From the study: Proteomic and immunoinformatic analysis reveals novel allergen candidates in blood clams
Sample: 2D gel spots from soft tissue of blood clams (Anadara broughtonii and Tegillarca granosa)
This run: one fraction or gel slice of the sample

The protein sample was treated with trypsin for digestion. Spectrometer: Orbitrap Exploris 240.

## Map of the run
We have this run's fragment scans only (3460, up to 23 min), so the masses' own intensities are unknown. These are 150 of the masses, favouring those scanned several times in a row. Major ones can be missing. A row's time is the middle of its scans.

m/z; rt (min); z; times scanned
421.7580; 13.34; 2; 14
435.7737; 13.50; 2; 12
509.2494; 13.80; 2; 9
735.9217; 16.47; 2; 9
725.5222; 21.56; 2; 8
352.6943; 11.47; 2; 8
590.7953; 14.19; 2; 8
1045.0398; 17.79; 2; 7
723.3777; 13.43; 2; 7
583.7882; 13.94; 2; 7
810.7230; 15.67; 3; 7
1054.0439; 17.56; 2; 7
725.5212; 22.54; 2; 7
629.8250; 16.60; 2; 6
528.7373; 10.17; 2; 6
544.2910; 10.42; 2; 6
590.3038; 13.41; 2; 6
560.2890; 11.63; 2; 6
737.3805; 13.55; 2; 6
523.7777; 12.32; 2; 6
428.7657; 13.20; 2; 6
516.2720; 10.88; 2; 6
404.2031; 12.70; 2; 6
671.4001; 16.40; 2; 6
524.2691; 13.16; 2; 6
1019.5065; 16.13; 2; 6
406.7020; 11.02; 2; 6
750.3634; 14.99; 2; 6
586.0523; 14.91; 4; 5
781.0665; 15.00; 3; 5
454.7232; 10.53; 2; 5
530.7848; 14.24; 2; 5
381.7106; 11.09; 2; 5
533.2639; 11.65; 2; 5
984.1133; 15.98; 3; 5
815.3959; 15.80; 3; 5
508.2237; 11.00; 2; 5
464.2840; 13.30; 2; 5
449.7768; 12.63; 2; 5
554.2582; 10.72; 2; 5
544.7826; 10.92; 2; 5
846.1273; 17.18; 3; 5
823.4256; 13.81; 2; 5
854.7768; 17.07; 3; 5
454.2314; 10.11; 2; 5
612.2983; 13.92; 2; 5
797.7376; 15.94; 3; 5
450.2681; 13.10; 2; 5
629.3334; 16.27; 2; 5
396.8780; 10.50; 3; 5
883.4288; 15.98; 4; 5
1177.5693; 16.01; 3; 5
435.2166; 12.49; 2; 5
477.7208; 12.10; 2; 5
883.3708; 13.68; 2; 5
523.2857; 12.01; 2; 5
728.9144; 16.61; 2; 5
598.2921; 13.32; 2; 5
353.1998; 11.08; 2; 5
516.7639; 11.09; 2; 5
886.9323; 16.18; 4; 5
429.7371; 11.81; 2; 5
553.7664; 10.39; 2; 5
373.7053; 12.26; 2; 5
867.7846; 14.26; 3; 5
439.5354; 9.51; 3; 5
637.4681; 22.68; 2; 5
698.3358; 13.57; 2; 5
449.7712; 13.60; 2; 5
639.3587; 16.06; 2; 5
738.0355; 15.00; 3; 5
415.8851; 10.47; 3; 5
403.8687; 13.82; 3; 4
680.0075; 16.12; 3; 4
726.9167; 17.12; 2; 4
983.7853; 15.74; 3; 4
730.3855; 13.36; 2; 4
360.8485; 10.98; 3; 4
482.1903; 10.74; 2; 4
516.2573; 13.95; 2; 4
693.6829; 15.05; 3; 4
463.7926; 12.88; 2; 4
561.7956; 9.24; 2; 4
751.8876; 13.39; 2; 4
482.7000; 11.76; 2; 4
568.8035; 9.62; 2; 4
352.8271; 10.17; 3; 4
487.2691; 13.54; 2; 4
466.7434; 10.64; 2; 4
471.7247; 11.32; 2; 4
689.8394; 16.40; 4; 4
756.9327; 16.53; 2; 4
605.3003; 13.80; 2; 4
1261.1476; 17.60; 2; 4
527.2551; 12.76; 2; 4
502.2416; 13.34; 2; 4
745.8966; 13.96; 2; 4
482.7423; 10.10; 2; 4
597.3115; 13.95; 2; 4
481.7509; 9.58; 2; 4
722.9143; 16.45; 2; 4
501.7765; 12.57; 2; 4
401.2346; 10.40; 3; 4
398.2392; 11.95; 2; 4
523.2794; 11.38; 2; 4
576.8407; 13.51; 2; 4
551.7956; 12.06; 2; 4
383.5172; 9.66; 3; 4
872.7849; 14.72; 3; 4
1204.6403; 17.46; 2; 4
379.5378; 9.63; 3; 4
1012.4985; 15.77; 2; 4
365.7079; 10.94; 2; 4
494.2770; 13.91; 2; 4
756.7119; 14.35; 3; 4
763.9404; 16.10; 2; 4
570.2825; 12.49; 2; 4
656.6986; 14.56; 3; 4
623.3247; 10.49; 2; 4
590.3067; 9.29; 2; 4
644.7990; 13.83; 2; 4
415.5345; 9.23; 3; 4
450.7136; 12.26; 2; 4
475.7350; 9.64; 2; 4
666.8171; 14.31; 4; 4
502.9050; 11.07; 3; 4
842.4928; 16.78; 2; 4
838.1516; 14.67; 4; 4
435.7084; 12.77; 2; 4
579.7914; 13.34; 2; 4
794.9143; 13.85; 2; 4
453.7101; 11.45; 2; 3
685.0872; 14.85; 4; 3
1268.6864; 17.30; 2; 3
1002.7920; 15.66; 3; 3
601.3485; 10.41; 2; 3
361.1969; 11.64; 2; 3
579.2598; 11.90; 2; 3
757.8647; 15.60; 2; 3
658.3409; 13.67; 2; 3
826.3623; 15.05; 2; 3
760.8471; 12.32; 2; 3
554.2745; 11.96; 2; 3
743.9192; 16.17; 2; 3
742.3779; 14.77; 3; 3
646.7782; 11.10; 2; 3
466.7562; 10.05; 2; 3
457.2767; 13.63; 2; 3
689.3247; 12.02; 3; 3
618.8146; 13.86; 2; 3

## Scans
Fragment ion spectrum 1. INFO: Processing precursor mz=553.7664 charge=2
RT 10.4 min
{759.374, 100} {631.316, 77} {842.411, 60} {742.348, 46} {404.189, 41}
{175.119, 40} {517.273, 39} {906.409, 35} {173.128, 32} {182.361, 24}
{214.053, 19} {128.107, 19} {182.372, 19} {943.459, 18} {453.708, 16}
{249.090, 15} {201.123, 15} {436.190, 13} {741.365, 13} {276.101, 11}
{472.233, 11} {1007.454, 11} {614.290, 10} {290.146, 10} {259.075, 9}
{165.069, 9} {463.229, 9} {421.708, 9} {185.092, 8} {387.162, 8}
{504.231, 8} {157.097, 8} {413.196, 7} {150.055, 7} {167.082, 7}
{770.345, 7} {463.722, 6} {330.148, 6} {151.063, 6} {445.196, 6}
Peptide matches: {"VTM[+15.9949]QNLNDR": "very strong"}
Ion assignments:
{759.374, 100}[y6] {631.316, 77}[y5] {842.411, 60}[y7-CH4SO] {742.348, 46}[y6-NH3] {404.189, 41}[y3]
{175.119, 40}[y1] {517.273, 39}[y4] {906.409, 35}[y7] {173.128, 32}[a2] {182.361, 24}[?]
{214.053, 19}[?] {128.107, 19}[?] {182.372, 19}[?] {943.459, 18}[y8-CH4SO] {453.708, 16}[y7^2]
{249.090, 15}[int(TM[+15.9949])] {201.123, 15}[b2] {436.190, 13}[?] {741.365, 13}[y6-H2O] {276.101, 11}[int(M[+15.9949]Q)]
{472.233, 11}[y8-CH4SO^2] {1007.454, 11}[y8] {614.290, 10}[y5-NH3] {290.146, 10}[y2] {259.075, 9}[?]
{165.069, 9}[?] {463.229, 9}[?] {421.708, 9}[y7-CH4SO^2] {185.092, 8}[?] {387.162, 8}[y3-NH3]
{504.231, 8}[y8^2] {157.097, 8}[?] {413.196, 7}[?] {150.055, 7}[?] {167.082, 7}[?]
{770.345, 7}[?] {463.722, 6}[?] {330.148, 6}[b3-H2O] {151.063, 6}[?] {445.196, 6}[y7-NH3^2]

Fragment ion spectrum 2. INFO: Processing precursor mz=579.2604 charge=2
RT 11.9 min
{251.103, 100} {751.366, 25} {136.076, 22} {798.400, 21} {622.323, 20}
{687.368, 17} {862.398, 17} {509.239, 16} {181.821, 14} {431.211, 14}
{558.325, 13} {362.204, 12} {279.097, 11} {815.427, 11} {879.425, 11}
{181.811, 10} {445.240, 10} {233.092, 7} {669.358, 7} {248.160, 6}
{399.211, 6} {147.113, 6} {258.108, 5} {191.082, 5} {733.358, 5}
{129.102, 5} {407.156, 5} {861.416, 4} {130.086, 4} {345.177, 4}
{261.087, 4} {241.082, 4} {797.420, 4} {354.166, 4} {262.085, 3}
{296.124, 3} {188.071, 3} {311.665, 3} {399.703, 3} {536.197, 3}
Peptide matches: {"DYQELM[+15.9949]NTK": "very strong"}
Ion assignments:
{251.103, 100}[a2] {751.366, 25}[y6] {136.076, 22}[immonium Y] {798.400, 21}[?] {622.323, 20}[y5]
{687.368, 17}[y6-CH4SO] {862.398, 17}[y7-NH3] {509.239, 16}[y4] {181.821, 14}[?] {431.211, 14}[y7-H2O^2]
{558.325, 13}[y5-CH4SO] {362.204, 12}[y3] {279.097, 11}[b2] {815.427, 11}[y7-CH4SO] {879.425, 11}[y7]
{181.811, 10}[?] {445.240, 10}[y4-CH4SO] {233.092, 7}[?] {669.358, 7}[?] {248.160, 6}[y2]
{399.211, 6}[?] {147.113, 6}[y1] {258.108, 5}[int(QE)] {191.082, 5}[?] {733.358, 5}[y6-H2O]
{129.102, 5}[y1-H2O] {407.156, 5}[b3] {861.416, 4}[y7-H2O] {130.086, 4}[y1-NH3] {345.177, 4}[y3-NH3]
{261.087, 4}[b2-H2O] {241.082, 4}[?] {797.420, 4}[?] {354.166, 4}[?] {262.085, 3}[int(M[+15.9949]N)]
{296.124, 3}[?] {188.071, 3}[?] {311.665, 3}[y5^2] {399.703, 3}[?] {536.197, 3}[b4]

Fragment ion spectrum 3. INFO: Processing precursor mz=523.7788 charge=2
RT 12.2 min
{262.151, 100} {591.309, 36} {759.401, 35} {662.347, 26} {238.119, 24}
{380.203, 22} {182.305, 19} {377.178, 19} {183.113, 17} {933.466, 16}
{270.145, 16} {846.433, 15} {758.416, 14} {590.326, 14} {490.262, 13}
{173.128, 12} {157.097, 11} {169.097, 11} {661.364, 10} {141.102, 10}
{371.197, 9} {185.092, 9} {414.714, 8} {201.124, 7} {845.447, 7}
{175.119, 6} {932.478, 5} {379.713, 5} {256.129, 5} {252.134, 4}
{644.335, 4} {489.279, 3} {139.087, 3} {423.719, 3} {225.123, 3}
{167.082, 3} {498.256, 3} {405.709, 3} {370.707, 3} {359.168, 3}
Peptide matches: {"LSSPATLN[+0.9840]SR": "very strong"}
Ion assignments:
{262.151, 100}[y2] {591.309, 36}[y5] {759.401, 35}[y7] {662.347, 26}[y6] {238.119, 24}[int(SPA-H2O)]
{380.203, 22}[y7^2] {182.305, 19}[?] {377.178, 19}[y3] {183.113, 17}[b2-H2O] {933.466, 16}[y9]
{270.145, 16}[b3-H2O] {846.433, 15}[y8] {758.416, 14}[?] {590.326, 14}[?] {490.262, 13}[y4]
{173.128, 12}[a2] {157.097, 11}[int(SP-CO)] {169.097, 11}[int(PA)] {661.364, 10}[?] {141.102, 10}[int(PA-CO)]
{371.197, 9}[y7-H2O^2] {185.092, 9}[int(SP)] {414.714, 8}[y8-H2O^2] {201.124, 7}[b2] {845.447, 7}[?]
{175.119, 6}[y1] {932.478, 5}[?] {379.713, 5}[?] {256.129, 5}[int(SPA)] {252.134, 4}[?]
{644.335, 4}[y6-H2O] {489.279, 3}[?] {139.087, 3}[?] {423.719, 3}[y8^2] {225.123, 3}[?]
{167.082, 3}[int(SP-H2O)] {498.256, 3}[int(PATLN[+0.9840])] {405.709, 3}[?] {370.707, 3}[?] {359.168, 3}[y3-H2O]

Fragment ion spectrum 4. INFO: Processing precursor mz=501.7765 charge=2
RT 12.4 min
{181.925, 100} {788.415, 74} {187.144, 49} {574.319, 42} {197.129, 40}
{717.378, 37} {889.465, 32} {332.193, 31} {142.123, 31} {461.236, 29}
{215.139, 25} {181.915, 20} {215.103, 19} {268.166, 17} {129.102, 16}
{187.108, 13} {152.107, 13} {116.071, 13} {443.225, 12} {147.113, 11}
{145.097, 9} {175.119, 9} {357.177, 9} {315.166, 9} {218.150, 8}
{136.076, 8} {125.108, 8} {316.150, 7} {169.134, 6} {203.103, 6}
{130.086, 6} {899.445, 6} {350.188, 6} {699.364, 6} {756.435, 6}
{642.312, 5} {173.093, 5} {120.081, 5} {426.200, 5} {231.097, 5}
Peptide matches: {"LTAE[+14.0157]IENAK": "strong"}
Ion assignments:
{181.925, 100}[?] {788.415, 74}[y7] {187.144, 49}[a2] {574.319, 42}[y5] {197.129, 40}[b2-H2O]
{717.378, 37}[y6] {889.465, 32}[y8] {332.193, 31}[y3] {142.123, 31}[?] {461.236, 29}[y4]
{215.139, 25}[b2] {181.915, 20}[?] {215.103, 19}[int(AE[+14.0157])] {268.166, 17}[b3-H2O] {129.102, 16}[y1-H2O]
{187.108, 13}[int(AE[+14.0157]-CO)] {152.107, 13}[?] {116.071, 13}[?] {443.225, 12}[y4-H2O] {147.113, 11}[y1]
{145.097, 9}[int(TA-CO)] {175.119, 9}[?] {357.177, 9}[int(IEN)] {315.166, 9}[y3-NH3] {218.150, 8}[y2]
{136.076, 8}[?] {125.108, 8}[?] {316.150, 7}[int(TAE[+14.0157])] {169.134, 6}[?] {203.103, 6}[?]
{130.086, 6}[y1-NH3] {899.445, 6}[?] {350.188, 6}[y6-H2O^2] {699.364, 6}[y6-H2O] {756.435, 6}[?]
{642.312, 5}[?] {173.093, 5}[int(TA)] {120.081, 5}[?] {426.200, 5}[?] {231.097, 5}[?]

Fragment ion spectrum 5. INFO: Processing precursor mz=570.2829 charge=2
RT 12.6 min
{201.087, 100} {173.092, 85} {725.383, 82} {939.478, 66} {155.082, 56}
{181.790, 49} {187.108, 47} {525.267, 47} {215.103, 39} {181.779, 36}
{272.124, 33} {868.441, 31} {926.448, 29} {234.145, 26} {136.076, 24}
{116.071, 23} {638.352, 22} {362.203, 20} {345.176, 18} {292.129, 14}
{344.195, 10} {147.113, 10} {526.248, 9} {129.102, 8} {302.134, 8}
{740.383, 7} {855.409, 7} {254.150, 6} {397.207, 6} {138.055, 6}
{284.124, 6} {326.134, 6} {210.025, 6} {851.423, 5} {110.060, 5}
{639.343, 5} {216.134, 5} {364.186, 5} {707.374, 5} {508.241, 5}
Peptide matches: {"AEAE[+14.0157]SLYQSK": "strong"}
Ion assignments:
{201.087, 100}[b2] {173.092, 85}[a2] {725.383, 82}[y6] {939.478, 66}[y8] {155.082, 56}[?]
{181.790, 49}[?] {187.108, 47}[int(AE[+14.0157]-CO)] {525.267, 47}[y4] {215.103, 39}[int(AE[+14.0157])] {181.779, 36}[?]
{272.124, 33}[b3] {868.441, 31}[y7] {926.448, 29}[?] {234.145, 26}[y2] {136.076, 24}[immonium Y]
{116.071, 23}[?] {638.352, 22}[y5] {362.203, 20}[y3] {345.176, 18}[y3-NH3] {292.129, 14}[int(YQ)]
{344.195, 10}[y3-H2O] {147.113, 10}[y1] {526.248, 9}[y9-NH3^2] {129.102, 8}[y1-H2O] {302.134, 8}[int(AE[+14.0157]S)]
{740.383, 7}[?] {855.409, 7}[?] {254.150, 6}[?] {397.207, 6}[?] {138.055, 6}[?]
{284.124, 6}[int(AE[+14.0157]S-H2O)] {326.134, 6}[?] {210.025, 6}[?] {851.423, 5}[?] {110.060, 5}[?]
{639.343, 5}[?] {216.134, 5}[y2-H2O] {364.186, 5}[int(SLY)] {707.374, 5}[y6-H2O] {508.241, 5}[y4-NH3]

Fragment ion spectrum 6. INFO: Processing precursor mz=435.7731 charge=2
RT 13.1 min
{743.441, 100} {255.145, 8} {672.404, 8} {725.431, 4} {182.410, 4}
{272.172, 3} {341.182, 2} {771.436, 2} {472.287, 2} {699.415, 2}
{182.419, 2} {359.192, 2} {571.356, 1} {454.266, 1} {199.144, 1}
Peptide matches: {"[+28.0313]-VATVSLPR": "strong"}
Ion assignments:
{743.441, 100}[y7] {255.145, 8}[y2-NH3] {672.404, 8}[y6] {725.431, 4}[y7-H2O] {182.410, 4}[?]
{272.172, 3}[y2] {341.182, 2}[?] {771.436, 2}[?] {472.287, 2}[y4] {699.415, 2}[?]
{182.419, 2}[?] {359.192, 2}[int(ATVS)] {571.356, 1}[y5] {454.266, 1}[?] {199.144, 1}[b2]

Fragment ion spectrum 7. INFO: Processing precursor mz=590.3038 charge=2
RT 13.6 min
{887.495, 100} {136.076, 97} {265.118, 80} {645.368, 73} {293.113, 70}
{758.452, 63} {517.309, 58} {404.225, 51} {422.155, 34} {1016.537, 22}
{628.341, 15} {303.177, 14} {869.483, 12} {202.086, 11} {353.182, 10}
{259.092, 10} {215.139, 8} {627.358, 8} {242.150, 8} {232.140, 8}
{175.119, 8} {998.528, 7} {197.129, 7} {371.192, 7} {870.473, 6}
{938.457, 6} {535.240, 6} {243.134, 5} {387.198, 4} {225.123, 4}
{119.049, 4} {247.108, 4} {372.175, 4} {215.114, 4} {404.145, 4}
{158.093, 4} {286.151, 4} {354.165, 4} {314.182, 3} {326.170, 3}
Peptide matches: {"YEELQITAGR": "very strong"}
Ion assignments:
{887.495, 100}[y8] {136.076, 97}[immonium Y] {265.118, 80}[a2] {645.368, 73}[y6] {293.113, 70}[b2]
{758.452, 63}[y7] {517.309, 58}[y5] {404.225, 51}[y4] {422.155, 34}[b3] {1016.537, 22}[y9]
{628.341, 15}[y6-NH3] {303.177, 14}[y3] {869.483, 12}[y8-H2O] {202.086, 11}[?] {353.182, 10}[int(ELQ-H2O)]
{259.092, 10}[int(EE)] {215.139, 8}[int(IT)] {627.358, 8}[y6-H2O] {242.150, 8}[int(LQ)] {232.140, 8}[y2]
{175.119, 8}[y1] {998.528, 7}[y9-H2O] {197.129, 7}[int(IT-H2O)] {371.192, 7}[int(ELQ)] {870.473, 6}[y8-NH3]
{938.457, 6}[?] {535.240, 6}[b4] {243.134, 5}[int(EL)] {387.198, 4}[y4-NH3] {225.123, 4}[int(EL-H2O)]
{119.049, 4}[?] {247.108, 4}[?] {372.175, 4}[int(EEL)] {215.114, 4}[y2-NH3] {404.145, 4}[b3-H2O]
{158.093, 4}[y1-NH3] {286.151, 4}[y3-NH3] {354.165, 4}[int(EEL-H2O)] {314.182, 3}[y6-H2O^2] {326.170, 3}[?]

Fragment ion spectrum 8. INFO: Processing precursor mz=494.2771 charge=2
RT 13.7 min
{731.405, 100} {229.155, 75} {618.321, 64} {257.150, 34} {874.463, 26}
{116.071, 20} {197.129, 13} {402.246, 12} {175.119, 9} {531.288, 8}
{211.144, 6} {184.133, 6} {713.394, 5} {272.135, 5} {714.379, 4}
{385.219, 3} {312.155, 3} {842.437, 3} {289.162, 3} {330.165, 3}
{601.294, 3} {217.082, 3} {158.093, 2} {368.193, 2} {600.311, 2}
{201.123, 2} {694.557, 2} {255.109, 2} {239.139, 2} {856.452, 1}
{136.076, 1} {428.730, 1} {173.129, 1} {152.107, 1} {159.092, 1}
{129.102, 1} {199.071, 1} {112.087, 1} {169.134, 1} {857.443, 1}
Peptide matches: {"IE[+14.0157]ISELNR": "strong"}
Ion assignments:
{731.405, 100}[y6] {229.155, 75}[a2] {618.321, 64}[y5] {257.150, 34}[b2] {874.463, 26}[y7]
{116.071, 20}[?] {197.129, 13}[?] {402.246, 12}[y3] {175.119, 9}[y1] {531.288, 8}[y4]
{211.144, 6}[?] {184.133, 6}[?] {713.394, 5}[y6-H2O] {272.135, 5}[y2-NH3] {714.379, 4}[y6-NH3]
{385.219, 3}[y3-NH3] {312.155, 3}[int(ISE-H2O)] {842.437, 3}[?] {289.162, 3}[y2] {330.165, 3}[int(ISE)]
{601.294, 3}[y5-NH3] {217.082, 3}[int(SE)] {158.093, 2}[y1-NH3] {368.193, 2}[?] {600.311, 2}[y5-H2O]
{201.123, 2}[int(IS)] {694.557, 2}[?] {255.109, 2}[?] {239.139, 2}[b2-H2O] {856.452, 1}[y7-H2O]
{136.076, 1}[?] {428.730, 1}[y7-H2O^2] {173.129, 1}[int(IS-CO)] {152.107, 1}[?] {159.092, 1}[?]
{129.102, 1}[?] {199.071, 1}[int(SE-H2O)] {112.087, 1}[immonium R-NH3] {169.134, 1}[?] {857.443, 1}[y7-NH3]

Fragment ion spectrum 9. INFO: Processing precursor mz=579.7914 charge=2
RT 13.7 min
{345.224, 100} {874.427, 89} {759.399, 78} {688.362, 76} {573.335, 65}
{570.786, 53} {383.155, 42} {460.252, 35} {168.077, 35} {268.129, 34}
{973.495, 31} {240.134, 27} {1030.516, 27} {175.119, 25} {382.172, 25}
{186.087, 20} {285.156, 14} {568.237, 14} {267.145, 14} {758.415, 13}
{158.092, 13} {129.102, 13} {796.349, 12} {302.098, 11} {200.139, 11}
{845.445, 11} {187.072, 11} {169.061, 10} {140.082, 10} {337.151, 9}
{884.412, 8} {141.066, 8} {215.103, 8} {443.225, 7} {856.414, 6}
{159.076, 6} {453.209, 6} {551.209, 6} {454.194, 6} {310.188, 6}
Peptide matches: {"QGVDADIN[+0.9840]GLR": "very strong"}
Ion assignments:
{345.224, 100}[y3] {874.427, 89}[y8] {759.399, 78}[y7] {688.362, 76}[y6] {573.335, 65}[y5]
{570.786, 53}[precursor-H2O^2] {383.155, 42}[b4-NH3] {460.252, 35}[y4] {168.077, 35}[b2-H2O] {268.129, 34}[b3-NH3]
{973.495, 31}[y9] {240.134, 27}[?] {1030.516, 27}[y10] {175.119, 25}[y1] {382.172, 25}[b4-H2O]
{186.087, 20}[b2] {285.156, 14}[b3] {568.237, 14}[b6-H2O] {267.145, 14}[b3-H2O] {758.415, 13}[?]
{158.092, 13}[a2] {129.102, 13}[?] {796.349, 12}[b8-H2O] {302.098, 11}[int(DAD)] {200.139, 11}[?]
{845.445, 11}[?] {187.072, 11}[int(DA)] {169.061, 10}[b2-NH3] {140.082, 10}[?] {337.151, 9}[?]
{884.412, 8}[?] {141.066, 8}[?] {215.103, 8}[int(VD)] {443.225, 7}[y4-NH3] {856.414, 6}[y8-H2O]
{159.076, 6}[int(DA-CO)] {453.209, 6}[b5-H2O] {551.209, 6}[?] {454.194, 6}[b5-NH3] {310.188, 6}[?]

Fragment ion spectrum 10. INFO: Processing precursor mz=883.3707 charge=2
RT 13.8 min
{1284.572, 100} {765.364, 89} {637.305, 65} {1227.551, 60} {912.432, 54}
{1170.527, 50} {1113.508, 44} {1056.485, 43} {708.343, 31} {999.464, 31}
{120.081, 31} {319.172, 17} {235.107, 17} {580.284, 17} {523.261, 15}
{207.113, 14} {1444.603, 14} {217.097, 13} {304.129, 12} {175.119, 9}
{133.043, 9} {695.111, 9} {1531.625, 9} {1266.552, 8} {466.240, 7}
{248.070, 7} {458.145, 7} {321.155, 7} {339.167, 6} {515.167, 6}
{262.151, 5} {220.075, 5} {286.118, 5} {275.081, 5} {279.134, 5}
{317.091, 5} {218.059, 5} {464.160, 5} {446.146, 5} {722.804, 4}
Peptide matches: {"FSSC[+57.0215]GGGGGSFGAGGGFGSR": "very strong"}
Ion assignments:
{1284.572, 100}[y16] {765.364, 89}[y9] {637.305, 65}[y7] {1227.551, 60}[y15] {912.432, 54}[y10]
{1170.527, 50}[y14] {1113.508, 44}[y13] {1056.485, 43}[y12] {708.343, 31}[y8] {999.464, 31}[y11]
{120.081, 31}[immonium F] {319.172, 17}[y3] {235.107, 17}[b2] {580.284, 17}[y6] {523.261, 15}[y5]
{207.113, 14}[a2] {1444.603, 14}[y17] {217.097, 13}[b2-H2O] {304.129, 12}[b3-H2O] {175.119, 9}[y1]
{133.043, 9}[immonium C(cam)] {695.111, 9}[?] {1531.625, 9}[y18] {1266.552, 8}[y16-H2O] {466.240, 7}[y4]
{248.070, 7}[int(SC[+57.0215])] {458.145, 7}[?] {321.155, 7}[?] {339.167, 6}[?] {515.167, 6}[?]
{262.151, 5}[y2] {220.075, 5}[int(SC[+57.0215]-CO)] {286.118, 5}[?] {275.081, 5}[int(C[+57.0215]GG)] {279.134, 5}[?]
{317.091, 5}[?] {218.059, 5}[int(C[+57.0215]G)] {464.160, 5}[b4-H2O] {446.146, 5}[?] {722.804, 4}[y17^2]

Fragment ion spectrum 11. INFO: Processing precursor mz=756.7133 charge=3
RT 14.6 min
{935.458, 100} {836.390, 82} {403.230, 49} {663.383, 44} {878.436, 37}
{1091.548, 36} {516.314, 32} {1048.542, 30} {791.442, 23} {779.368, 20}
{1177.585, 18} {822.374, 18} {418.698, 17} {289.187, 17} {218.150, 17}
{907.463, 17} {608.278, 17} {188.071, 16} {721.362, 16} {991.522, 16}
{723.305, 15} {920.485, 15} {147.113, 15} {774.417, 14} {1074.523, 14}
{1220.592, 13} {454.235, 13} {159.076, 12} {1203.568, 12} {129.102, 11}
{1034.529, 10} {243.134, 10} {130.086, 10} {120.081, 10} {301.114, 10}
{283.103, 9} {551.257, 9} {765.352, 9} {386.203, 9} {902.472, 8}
Peptide matches: {"LGEH[+57.0215]NIDVLEGNEQFINAAK": "very weak", "[+57.0215]-LGEHNIDVLEGNEQFINAAK": "very weak", "LGE[+57.0215]HNIDVLEGNEQFINAAK": "very weak"}
Ion assignments for the first candidate:
{935.458, 100}[b8] {836.390, 82}[b7] {403.230, 49}[y4] {663.383, 44}[y6] {878.436, 37}[?]
{1091.548, 36}[y10] {516.314, 32}[y5] {1048.542, 30}[b9] {791.442, 23}[y7] {779.368, 20}[?]
{1177.585, 18}[b10] {822.374, 18}[?] {418.698, 17}[b7^2] {289.187, 17}[y3] {218.150, 17}[y2]
{907.463, 17}[a8] {608.278, 17}[b5] {188.071, 16}[?] {721.362, 16}[b6] {991.522, 16}[?]
{723.305, 15}[?] {920.485, 15}[y8] {147.113, 15}[y1] {774.417, 14}[y7-NH3] {1074.523, 14}[y10-NH3]
{1220.592, 13}[y11] {454.235, 13}[?] {159.076, 12}[?] {1203.568, 12}[y11-NH3] {129.102, 11}[y1-H2O]
{1034.529, 10}[y9] {243.134, 10}[int(LE)] {130.086, 10}[y1-NH3] {120.081, 10}[immonium F] {301.114, 10}[int(EGN)]
{283.103, 9}[int(EGN-H2O)] {551.257, 9}[int(EH[+57.0215]NI)] {765.352, 9}[?] {386.203, 9}[y4-NH3] {902.472, 8}[y8-H2O]

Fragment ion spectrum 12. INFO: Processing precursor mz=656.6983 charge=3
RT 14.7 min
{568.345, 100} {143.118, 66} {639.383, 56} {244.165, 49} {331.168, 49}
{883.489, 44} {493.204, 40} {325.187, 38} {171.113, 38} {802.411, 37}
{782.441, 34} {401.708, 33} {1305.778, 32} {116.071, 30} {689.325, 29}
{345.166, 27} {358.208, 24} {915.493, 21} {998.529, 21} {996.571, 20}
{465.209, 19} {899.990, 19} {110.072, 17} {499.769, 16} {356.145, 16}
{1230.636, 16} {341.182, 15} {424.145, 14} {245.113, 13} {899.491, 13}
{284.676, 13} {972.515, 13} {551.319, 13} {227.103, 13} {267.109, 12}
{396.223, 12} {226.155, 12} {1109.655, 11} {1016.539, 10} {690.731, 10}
Peptide matches: {"VAPEEHPILLTEAPLNPK": "strong"}
Ion assignments:
{568.345, 100}[y5] {143.118, 66}[a2] {639.383, 56}[y6] {244.165, 49}[y2] {331.168, 49}[?]
{883.489, 44}[?] {493.204, 40}[int(PEEH)] {325.187, 38}[int(PLN)] {171.113, 38}[b2] {802.411, 37}[?]
{782.441, 34}[?] {401.708, 33}[?] {1305.778, 32}[y12] {116.071, 30}[?] {689.325, 29}[?]
{345.166, 27}[?] {358.208, 24}[y3] {915.493, 21}[?] {998.529, 21}[?] {996.571, 20}[?]
{465.209, 19}[?] {899.990, 19}[y16^2 isotope] {110.072, 17}[immonium H] {499.769, 16}[?] {356.145, 16}[int(PEE)]
{1230.636, 16}[?] {341.182, 15}[y3-NH3] {424.145, 14}[?] {245.113, 13}[?] {899.491, 13}[y16^2]
{284.676, 13}[y5^2] {972.515, 13}[?] {551.319, 13}[y5-NH3] {227.103, 13}[int(PE)] {267.109, 12}[int(EH)]
{396.223, 12}[int(APLN)] {226.155, 12}[y2-H2O] {1109.655, 11}[?] {1016.539, 10}[?] {690.731, 10}[?]

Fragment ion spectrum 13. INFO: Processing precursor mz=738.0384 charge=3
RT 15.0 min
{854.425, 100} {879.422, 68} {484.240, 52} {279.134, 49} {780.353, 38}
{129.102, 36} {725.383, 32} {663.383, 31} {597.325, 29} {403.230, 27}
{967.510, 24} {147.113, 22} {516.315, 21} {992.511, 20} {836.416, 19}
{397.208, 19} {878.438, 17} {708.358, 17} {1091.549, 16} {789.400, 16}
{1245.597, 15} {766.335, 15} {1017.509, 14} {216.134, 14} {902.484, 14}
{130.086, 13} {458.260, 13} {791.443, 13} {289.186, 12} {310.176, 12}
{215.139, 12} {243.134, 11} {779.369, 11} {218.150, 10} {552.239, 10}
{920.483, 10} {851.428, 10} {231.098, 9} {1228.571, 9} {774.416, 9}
Peptide matches: {"SKELTTEIDNNIEQISSYK": "very strong"}
Ion assignments:
{854.425, 100}[y7] {879.422, 68}[?] {484.240, 52}[y4] {279.134, 49}[?] {780.353, 38}[?]
{129.102, 36}[y1-H2O] {725.383, 32}[y6] {663.383, 31}[?] {597.325, 29}[y5] {403.230, 27}[?]
{967.510, 24}[y8] {147.113, 22}[y1] {516.315, 21}[?] {992.511, 20}[?] {836.416, 19}[y7-H2O]
{397.208, 19}[y3] {878.438, 17}[?] {708.358, 17}[y6-NH3] {1091.549, 16}[?] {789.400, 16}[b7]
{1245.597, 15}[b11] {766.335, 15}[?] {1017.509, 14}[b9] {216.134, 14}[b2] {902.484, 14}[b8]
{130.086, 13}[y1-NH3] {458.260, 13}[b4] {791.443, 13}[?] {289.186, 12}[?] {310.176, 12}[y2]
{215.139, 12}[int(LT)] {243.134, 11}[int(EL)] {779.369, 11}[?] {218.150, 10}[?] {552.239, 10}[?]
{920.483, 10}[?] {851.428, 10}[?] {231.098, 9}[int(TE)] {1228.571, 9}[b11-NH3] {774.416, 9}[?]

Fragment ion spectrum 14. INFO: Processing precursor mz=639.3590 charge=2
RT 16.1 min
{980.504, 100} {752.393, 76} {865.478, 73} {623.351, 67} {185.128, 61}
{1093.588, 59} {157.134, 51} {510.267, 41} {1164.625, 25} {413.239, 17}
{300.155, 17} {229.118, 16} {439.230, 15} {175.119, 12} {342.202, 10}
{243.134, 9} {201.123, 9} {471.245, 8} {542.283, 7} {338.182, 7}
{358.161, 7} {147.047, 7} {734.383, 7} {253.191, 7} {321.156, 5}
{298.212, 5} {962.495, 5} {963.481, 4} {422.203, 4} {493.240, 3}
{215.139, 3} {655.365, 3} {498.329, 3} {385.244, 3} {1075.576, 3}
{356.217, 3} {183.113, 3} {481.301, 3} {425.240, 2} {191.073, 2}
Peptide matches: {"LALDIEIATYR": "weak", "LALDLEIATYR": "weak"}
Ion assignments for the first candidate:
{980.504, 100}[y8] {752.393, 76}[y6] {865.478, 73}[y7] {623.351, 67}[y5] {185.128, 61}[b2]
{1093.588, 59}[y9] {157.134, 51}[a2] {510.267, 41}[y4] {1164.625, 25}[y10] {413.239, 17}[b4]
{300.155, 17}[int(ALD)] {229.118, 16}[int(LD)] {439.230, 15}[y3] {175.119, 12}[y1] {342.202, 10}[int(LDI)]
{243.134, 9}[int(IE)] {201.123, 9}[int(LD-CO)] {471.245, 8}[int(LDIE)] {542.283, 7}[?] {338.182, 7}[y2]
{358.161, 7}[int(DIE)] {147.047, 7}[?] {734.383, 7}[y6-H2O] {253.191, 7}[?] {321.156, 5}[y2-NH3]
{298.212, 5}[b3] {962.495, 5}[y8-H2O] {963.481, 4}[y8-NH3] {422.203, 4}[y3-NH3] {493.240, 3}[y4-NH3]
{215.139, 3}[int(IE-CO)] {655.365, 3}[b6] {498.329, 3}[?] {385.244, 3}[a4] {1075.576, 3}[y9-H2O]
{356.217, 3}[int(IEI)] {183.113, 3}[?] {481.301, 3}[?] {425.240, 2}[?] {191.073, 2}[?]

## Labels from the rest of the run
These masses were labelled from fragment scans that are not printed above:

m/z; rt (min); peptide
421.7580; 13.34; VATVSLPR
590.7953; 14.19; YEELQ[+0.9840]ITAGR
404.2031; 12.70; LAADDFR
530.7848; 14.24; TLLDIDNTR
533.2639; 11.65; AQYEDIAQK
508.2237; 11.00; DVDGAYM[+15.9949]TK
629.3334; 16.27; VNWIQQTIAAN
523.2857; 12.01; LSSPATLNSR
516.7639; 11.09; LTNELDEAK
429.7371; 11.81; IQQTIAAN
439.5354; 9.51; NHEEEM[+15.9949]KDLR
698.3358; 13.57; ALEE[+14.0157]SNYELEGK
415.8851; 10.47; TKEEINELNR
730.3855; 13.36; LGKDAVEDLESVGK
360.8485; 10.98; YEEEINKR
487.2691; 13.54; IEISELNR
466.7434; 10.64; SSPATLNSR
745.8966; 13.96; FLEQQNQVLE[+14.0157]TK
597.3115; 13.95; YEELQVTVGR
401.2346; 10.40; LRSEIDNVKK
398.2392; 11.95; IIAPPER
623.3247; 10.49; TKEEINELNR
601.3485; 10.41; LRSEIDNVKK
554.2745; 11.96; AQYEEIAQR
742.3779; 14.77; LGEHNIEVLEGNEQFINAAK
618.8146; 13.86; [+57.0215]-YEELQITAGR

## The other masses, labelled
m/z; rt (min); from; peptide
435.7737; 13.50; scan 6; [+28.0313]-VATVSLPR
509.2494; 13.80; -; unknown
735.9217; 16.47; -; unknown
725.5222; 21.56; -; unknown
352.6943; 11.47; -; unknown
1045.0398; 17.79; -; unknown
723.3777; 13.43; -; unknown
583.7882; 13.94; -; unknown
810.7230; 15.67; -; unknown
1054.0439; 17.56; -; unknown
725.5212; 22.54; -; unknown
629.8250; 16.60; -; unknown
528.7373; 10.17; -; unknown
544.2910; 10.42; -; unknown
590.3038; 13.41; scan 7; YEELQITAGR
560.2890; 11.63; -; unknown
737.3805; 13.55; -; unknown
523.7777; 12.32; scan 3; LSSPATLN[+0.9840]SR
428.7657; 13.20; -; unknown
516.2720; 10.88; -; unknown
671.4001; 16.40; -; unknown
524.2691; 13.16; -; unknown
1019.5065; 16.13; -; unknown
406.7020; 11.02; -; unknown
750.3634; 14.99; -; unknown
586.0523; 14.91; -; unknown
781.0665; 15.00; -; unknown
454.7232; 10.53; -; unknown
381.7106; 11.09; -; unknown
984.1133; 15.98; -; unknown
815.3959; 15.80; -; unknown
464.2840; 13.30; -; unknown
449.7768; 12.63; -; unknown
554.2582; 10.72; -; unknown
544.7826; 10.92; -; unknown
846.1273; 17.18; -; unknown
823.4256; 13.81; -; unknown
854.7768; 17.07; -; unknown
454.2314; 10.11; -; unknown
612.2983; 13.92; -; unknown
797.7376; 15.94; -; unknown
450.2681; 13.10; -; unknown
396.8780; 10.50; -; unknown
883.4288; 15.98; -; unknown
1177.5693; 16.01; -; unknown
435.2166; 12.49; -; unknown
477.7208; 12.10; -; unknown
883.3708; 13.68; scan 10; FSSC[+57.0215]GGGGGSFGAGGGFGSR
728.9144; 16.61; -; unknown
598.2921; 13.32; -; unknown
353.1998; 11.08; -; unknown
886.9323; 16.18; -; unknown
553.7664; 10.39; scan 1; VTM[+15.9949]QNLNDR
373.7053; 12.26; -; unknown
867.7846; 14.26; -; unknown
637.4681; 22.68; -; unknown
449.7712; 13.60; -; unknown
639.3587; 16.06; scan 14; LALDIEIATYR (I or L uncertain)
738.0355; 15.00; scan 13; SKELTTEIDNNIEQISSYK
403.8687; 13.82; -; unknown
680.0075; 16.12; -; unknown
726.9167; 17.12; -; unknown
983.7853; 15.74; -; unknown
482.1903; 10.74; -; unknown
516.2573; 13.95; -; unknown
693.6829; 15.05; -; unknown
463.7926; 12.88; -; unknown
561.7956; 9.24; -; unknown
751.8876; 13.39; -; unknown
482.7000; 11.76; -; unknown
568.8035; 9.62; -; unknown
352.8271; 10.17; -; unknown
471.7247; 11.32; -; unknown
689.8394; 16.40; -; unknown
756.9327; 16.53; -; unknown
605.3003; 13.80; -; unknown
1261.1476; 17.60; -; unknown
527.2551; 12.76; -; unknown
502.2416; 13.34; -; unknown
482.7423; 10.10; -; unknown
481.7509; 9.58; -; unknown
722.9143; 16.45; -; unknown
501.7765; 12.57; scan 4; LTAE[+14.0157]IENAK
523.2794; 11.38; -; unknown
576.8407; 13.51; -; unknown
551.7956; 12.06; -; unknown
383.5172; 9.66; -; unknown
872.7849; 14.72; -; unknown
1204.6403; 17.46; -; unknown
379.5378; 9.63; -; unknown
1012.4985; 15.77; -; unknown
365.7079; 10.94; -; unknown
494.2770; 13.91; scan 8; IE[+14.0157]ISELNR
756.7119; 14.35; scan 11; LGEH[+57.0215]NIDVLEGNEQFINAAK (only a guess)
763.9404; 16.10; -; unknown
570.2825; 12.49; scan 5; AEAE[+14.0157]SLYQSK
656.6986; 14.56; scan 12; VAPEEHPILLTEAPLNPK
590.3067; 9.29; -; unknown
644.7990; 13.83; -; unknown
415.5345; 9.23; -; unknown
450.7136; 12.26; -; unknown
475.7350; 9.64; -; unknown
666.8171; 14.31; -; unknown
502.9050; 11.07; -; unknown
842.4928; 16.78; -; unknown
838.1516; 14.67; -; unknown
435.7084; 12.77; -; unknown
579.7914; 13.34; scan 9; QGVDADIN[+0.9840]GLR
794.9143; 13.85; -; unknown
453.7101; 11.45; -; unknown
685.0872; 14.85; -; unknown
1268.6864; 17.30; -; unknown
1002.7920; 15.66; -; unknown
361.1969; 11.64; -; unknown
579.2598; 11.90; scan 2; DYQELM[+15.9949]NTK
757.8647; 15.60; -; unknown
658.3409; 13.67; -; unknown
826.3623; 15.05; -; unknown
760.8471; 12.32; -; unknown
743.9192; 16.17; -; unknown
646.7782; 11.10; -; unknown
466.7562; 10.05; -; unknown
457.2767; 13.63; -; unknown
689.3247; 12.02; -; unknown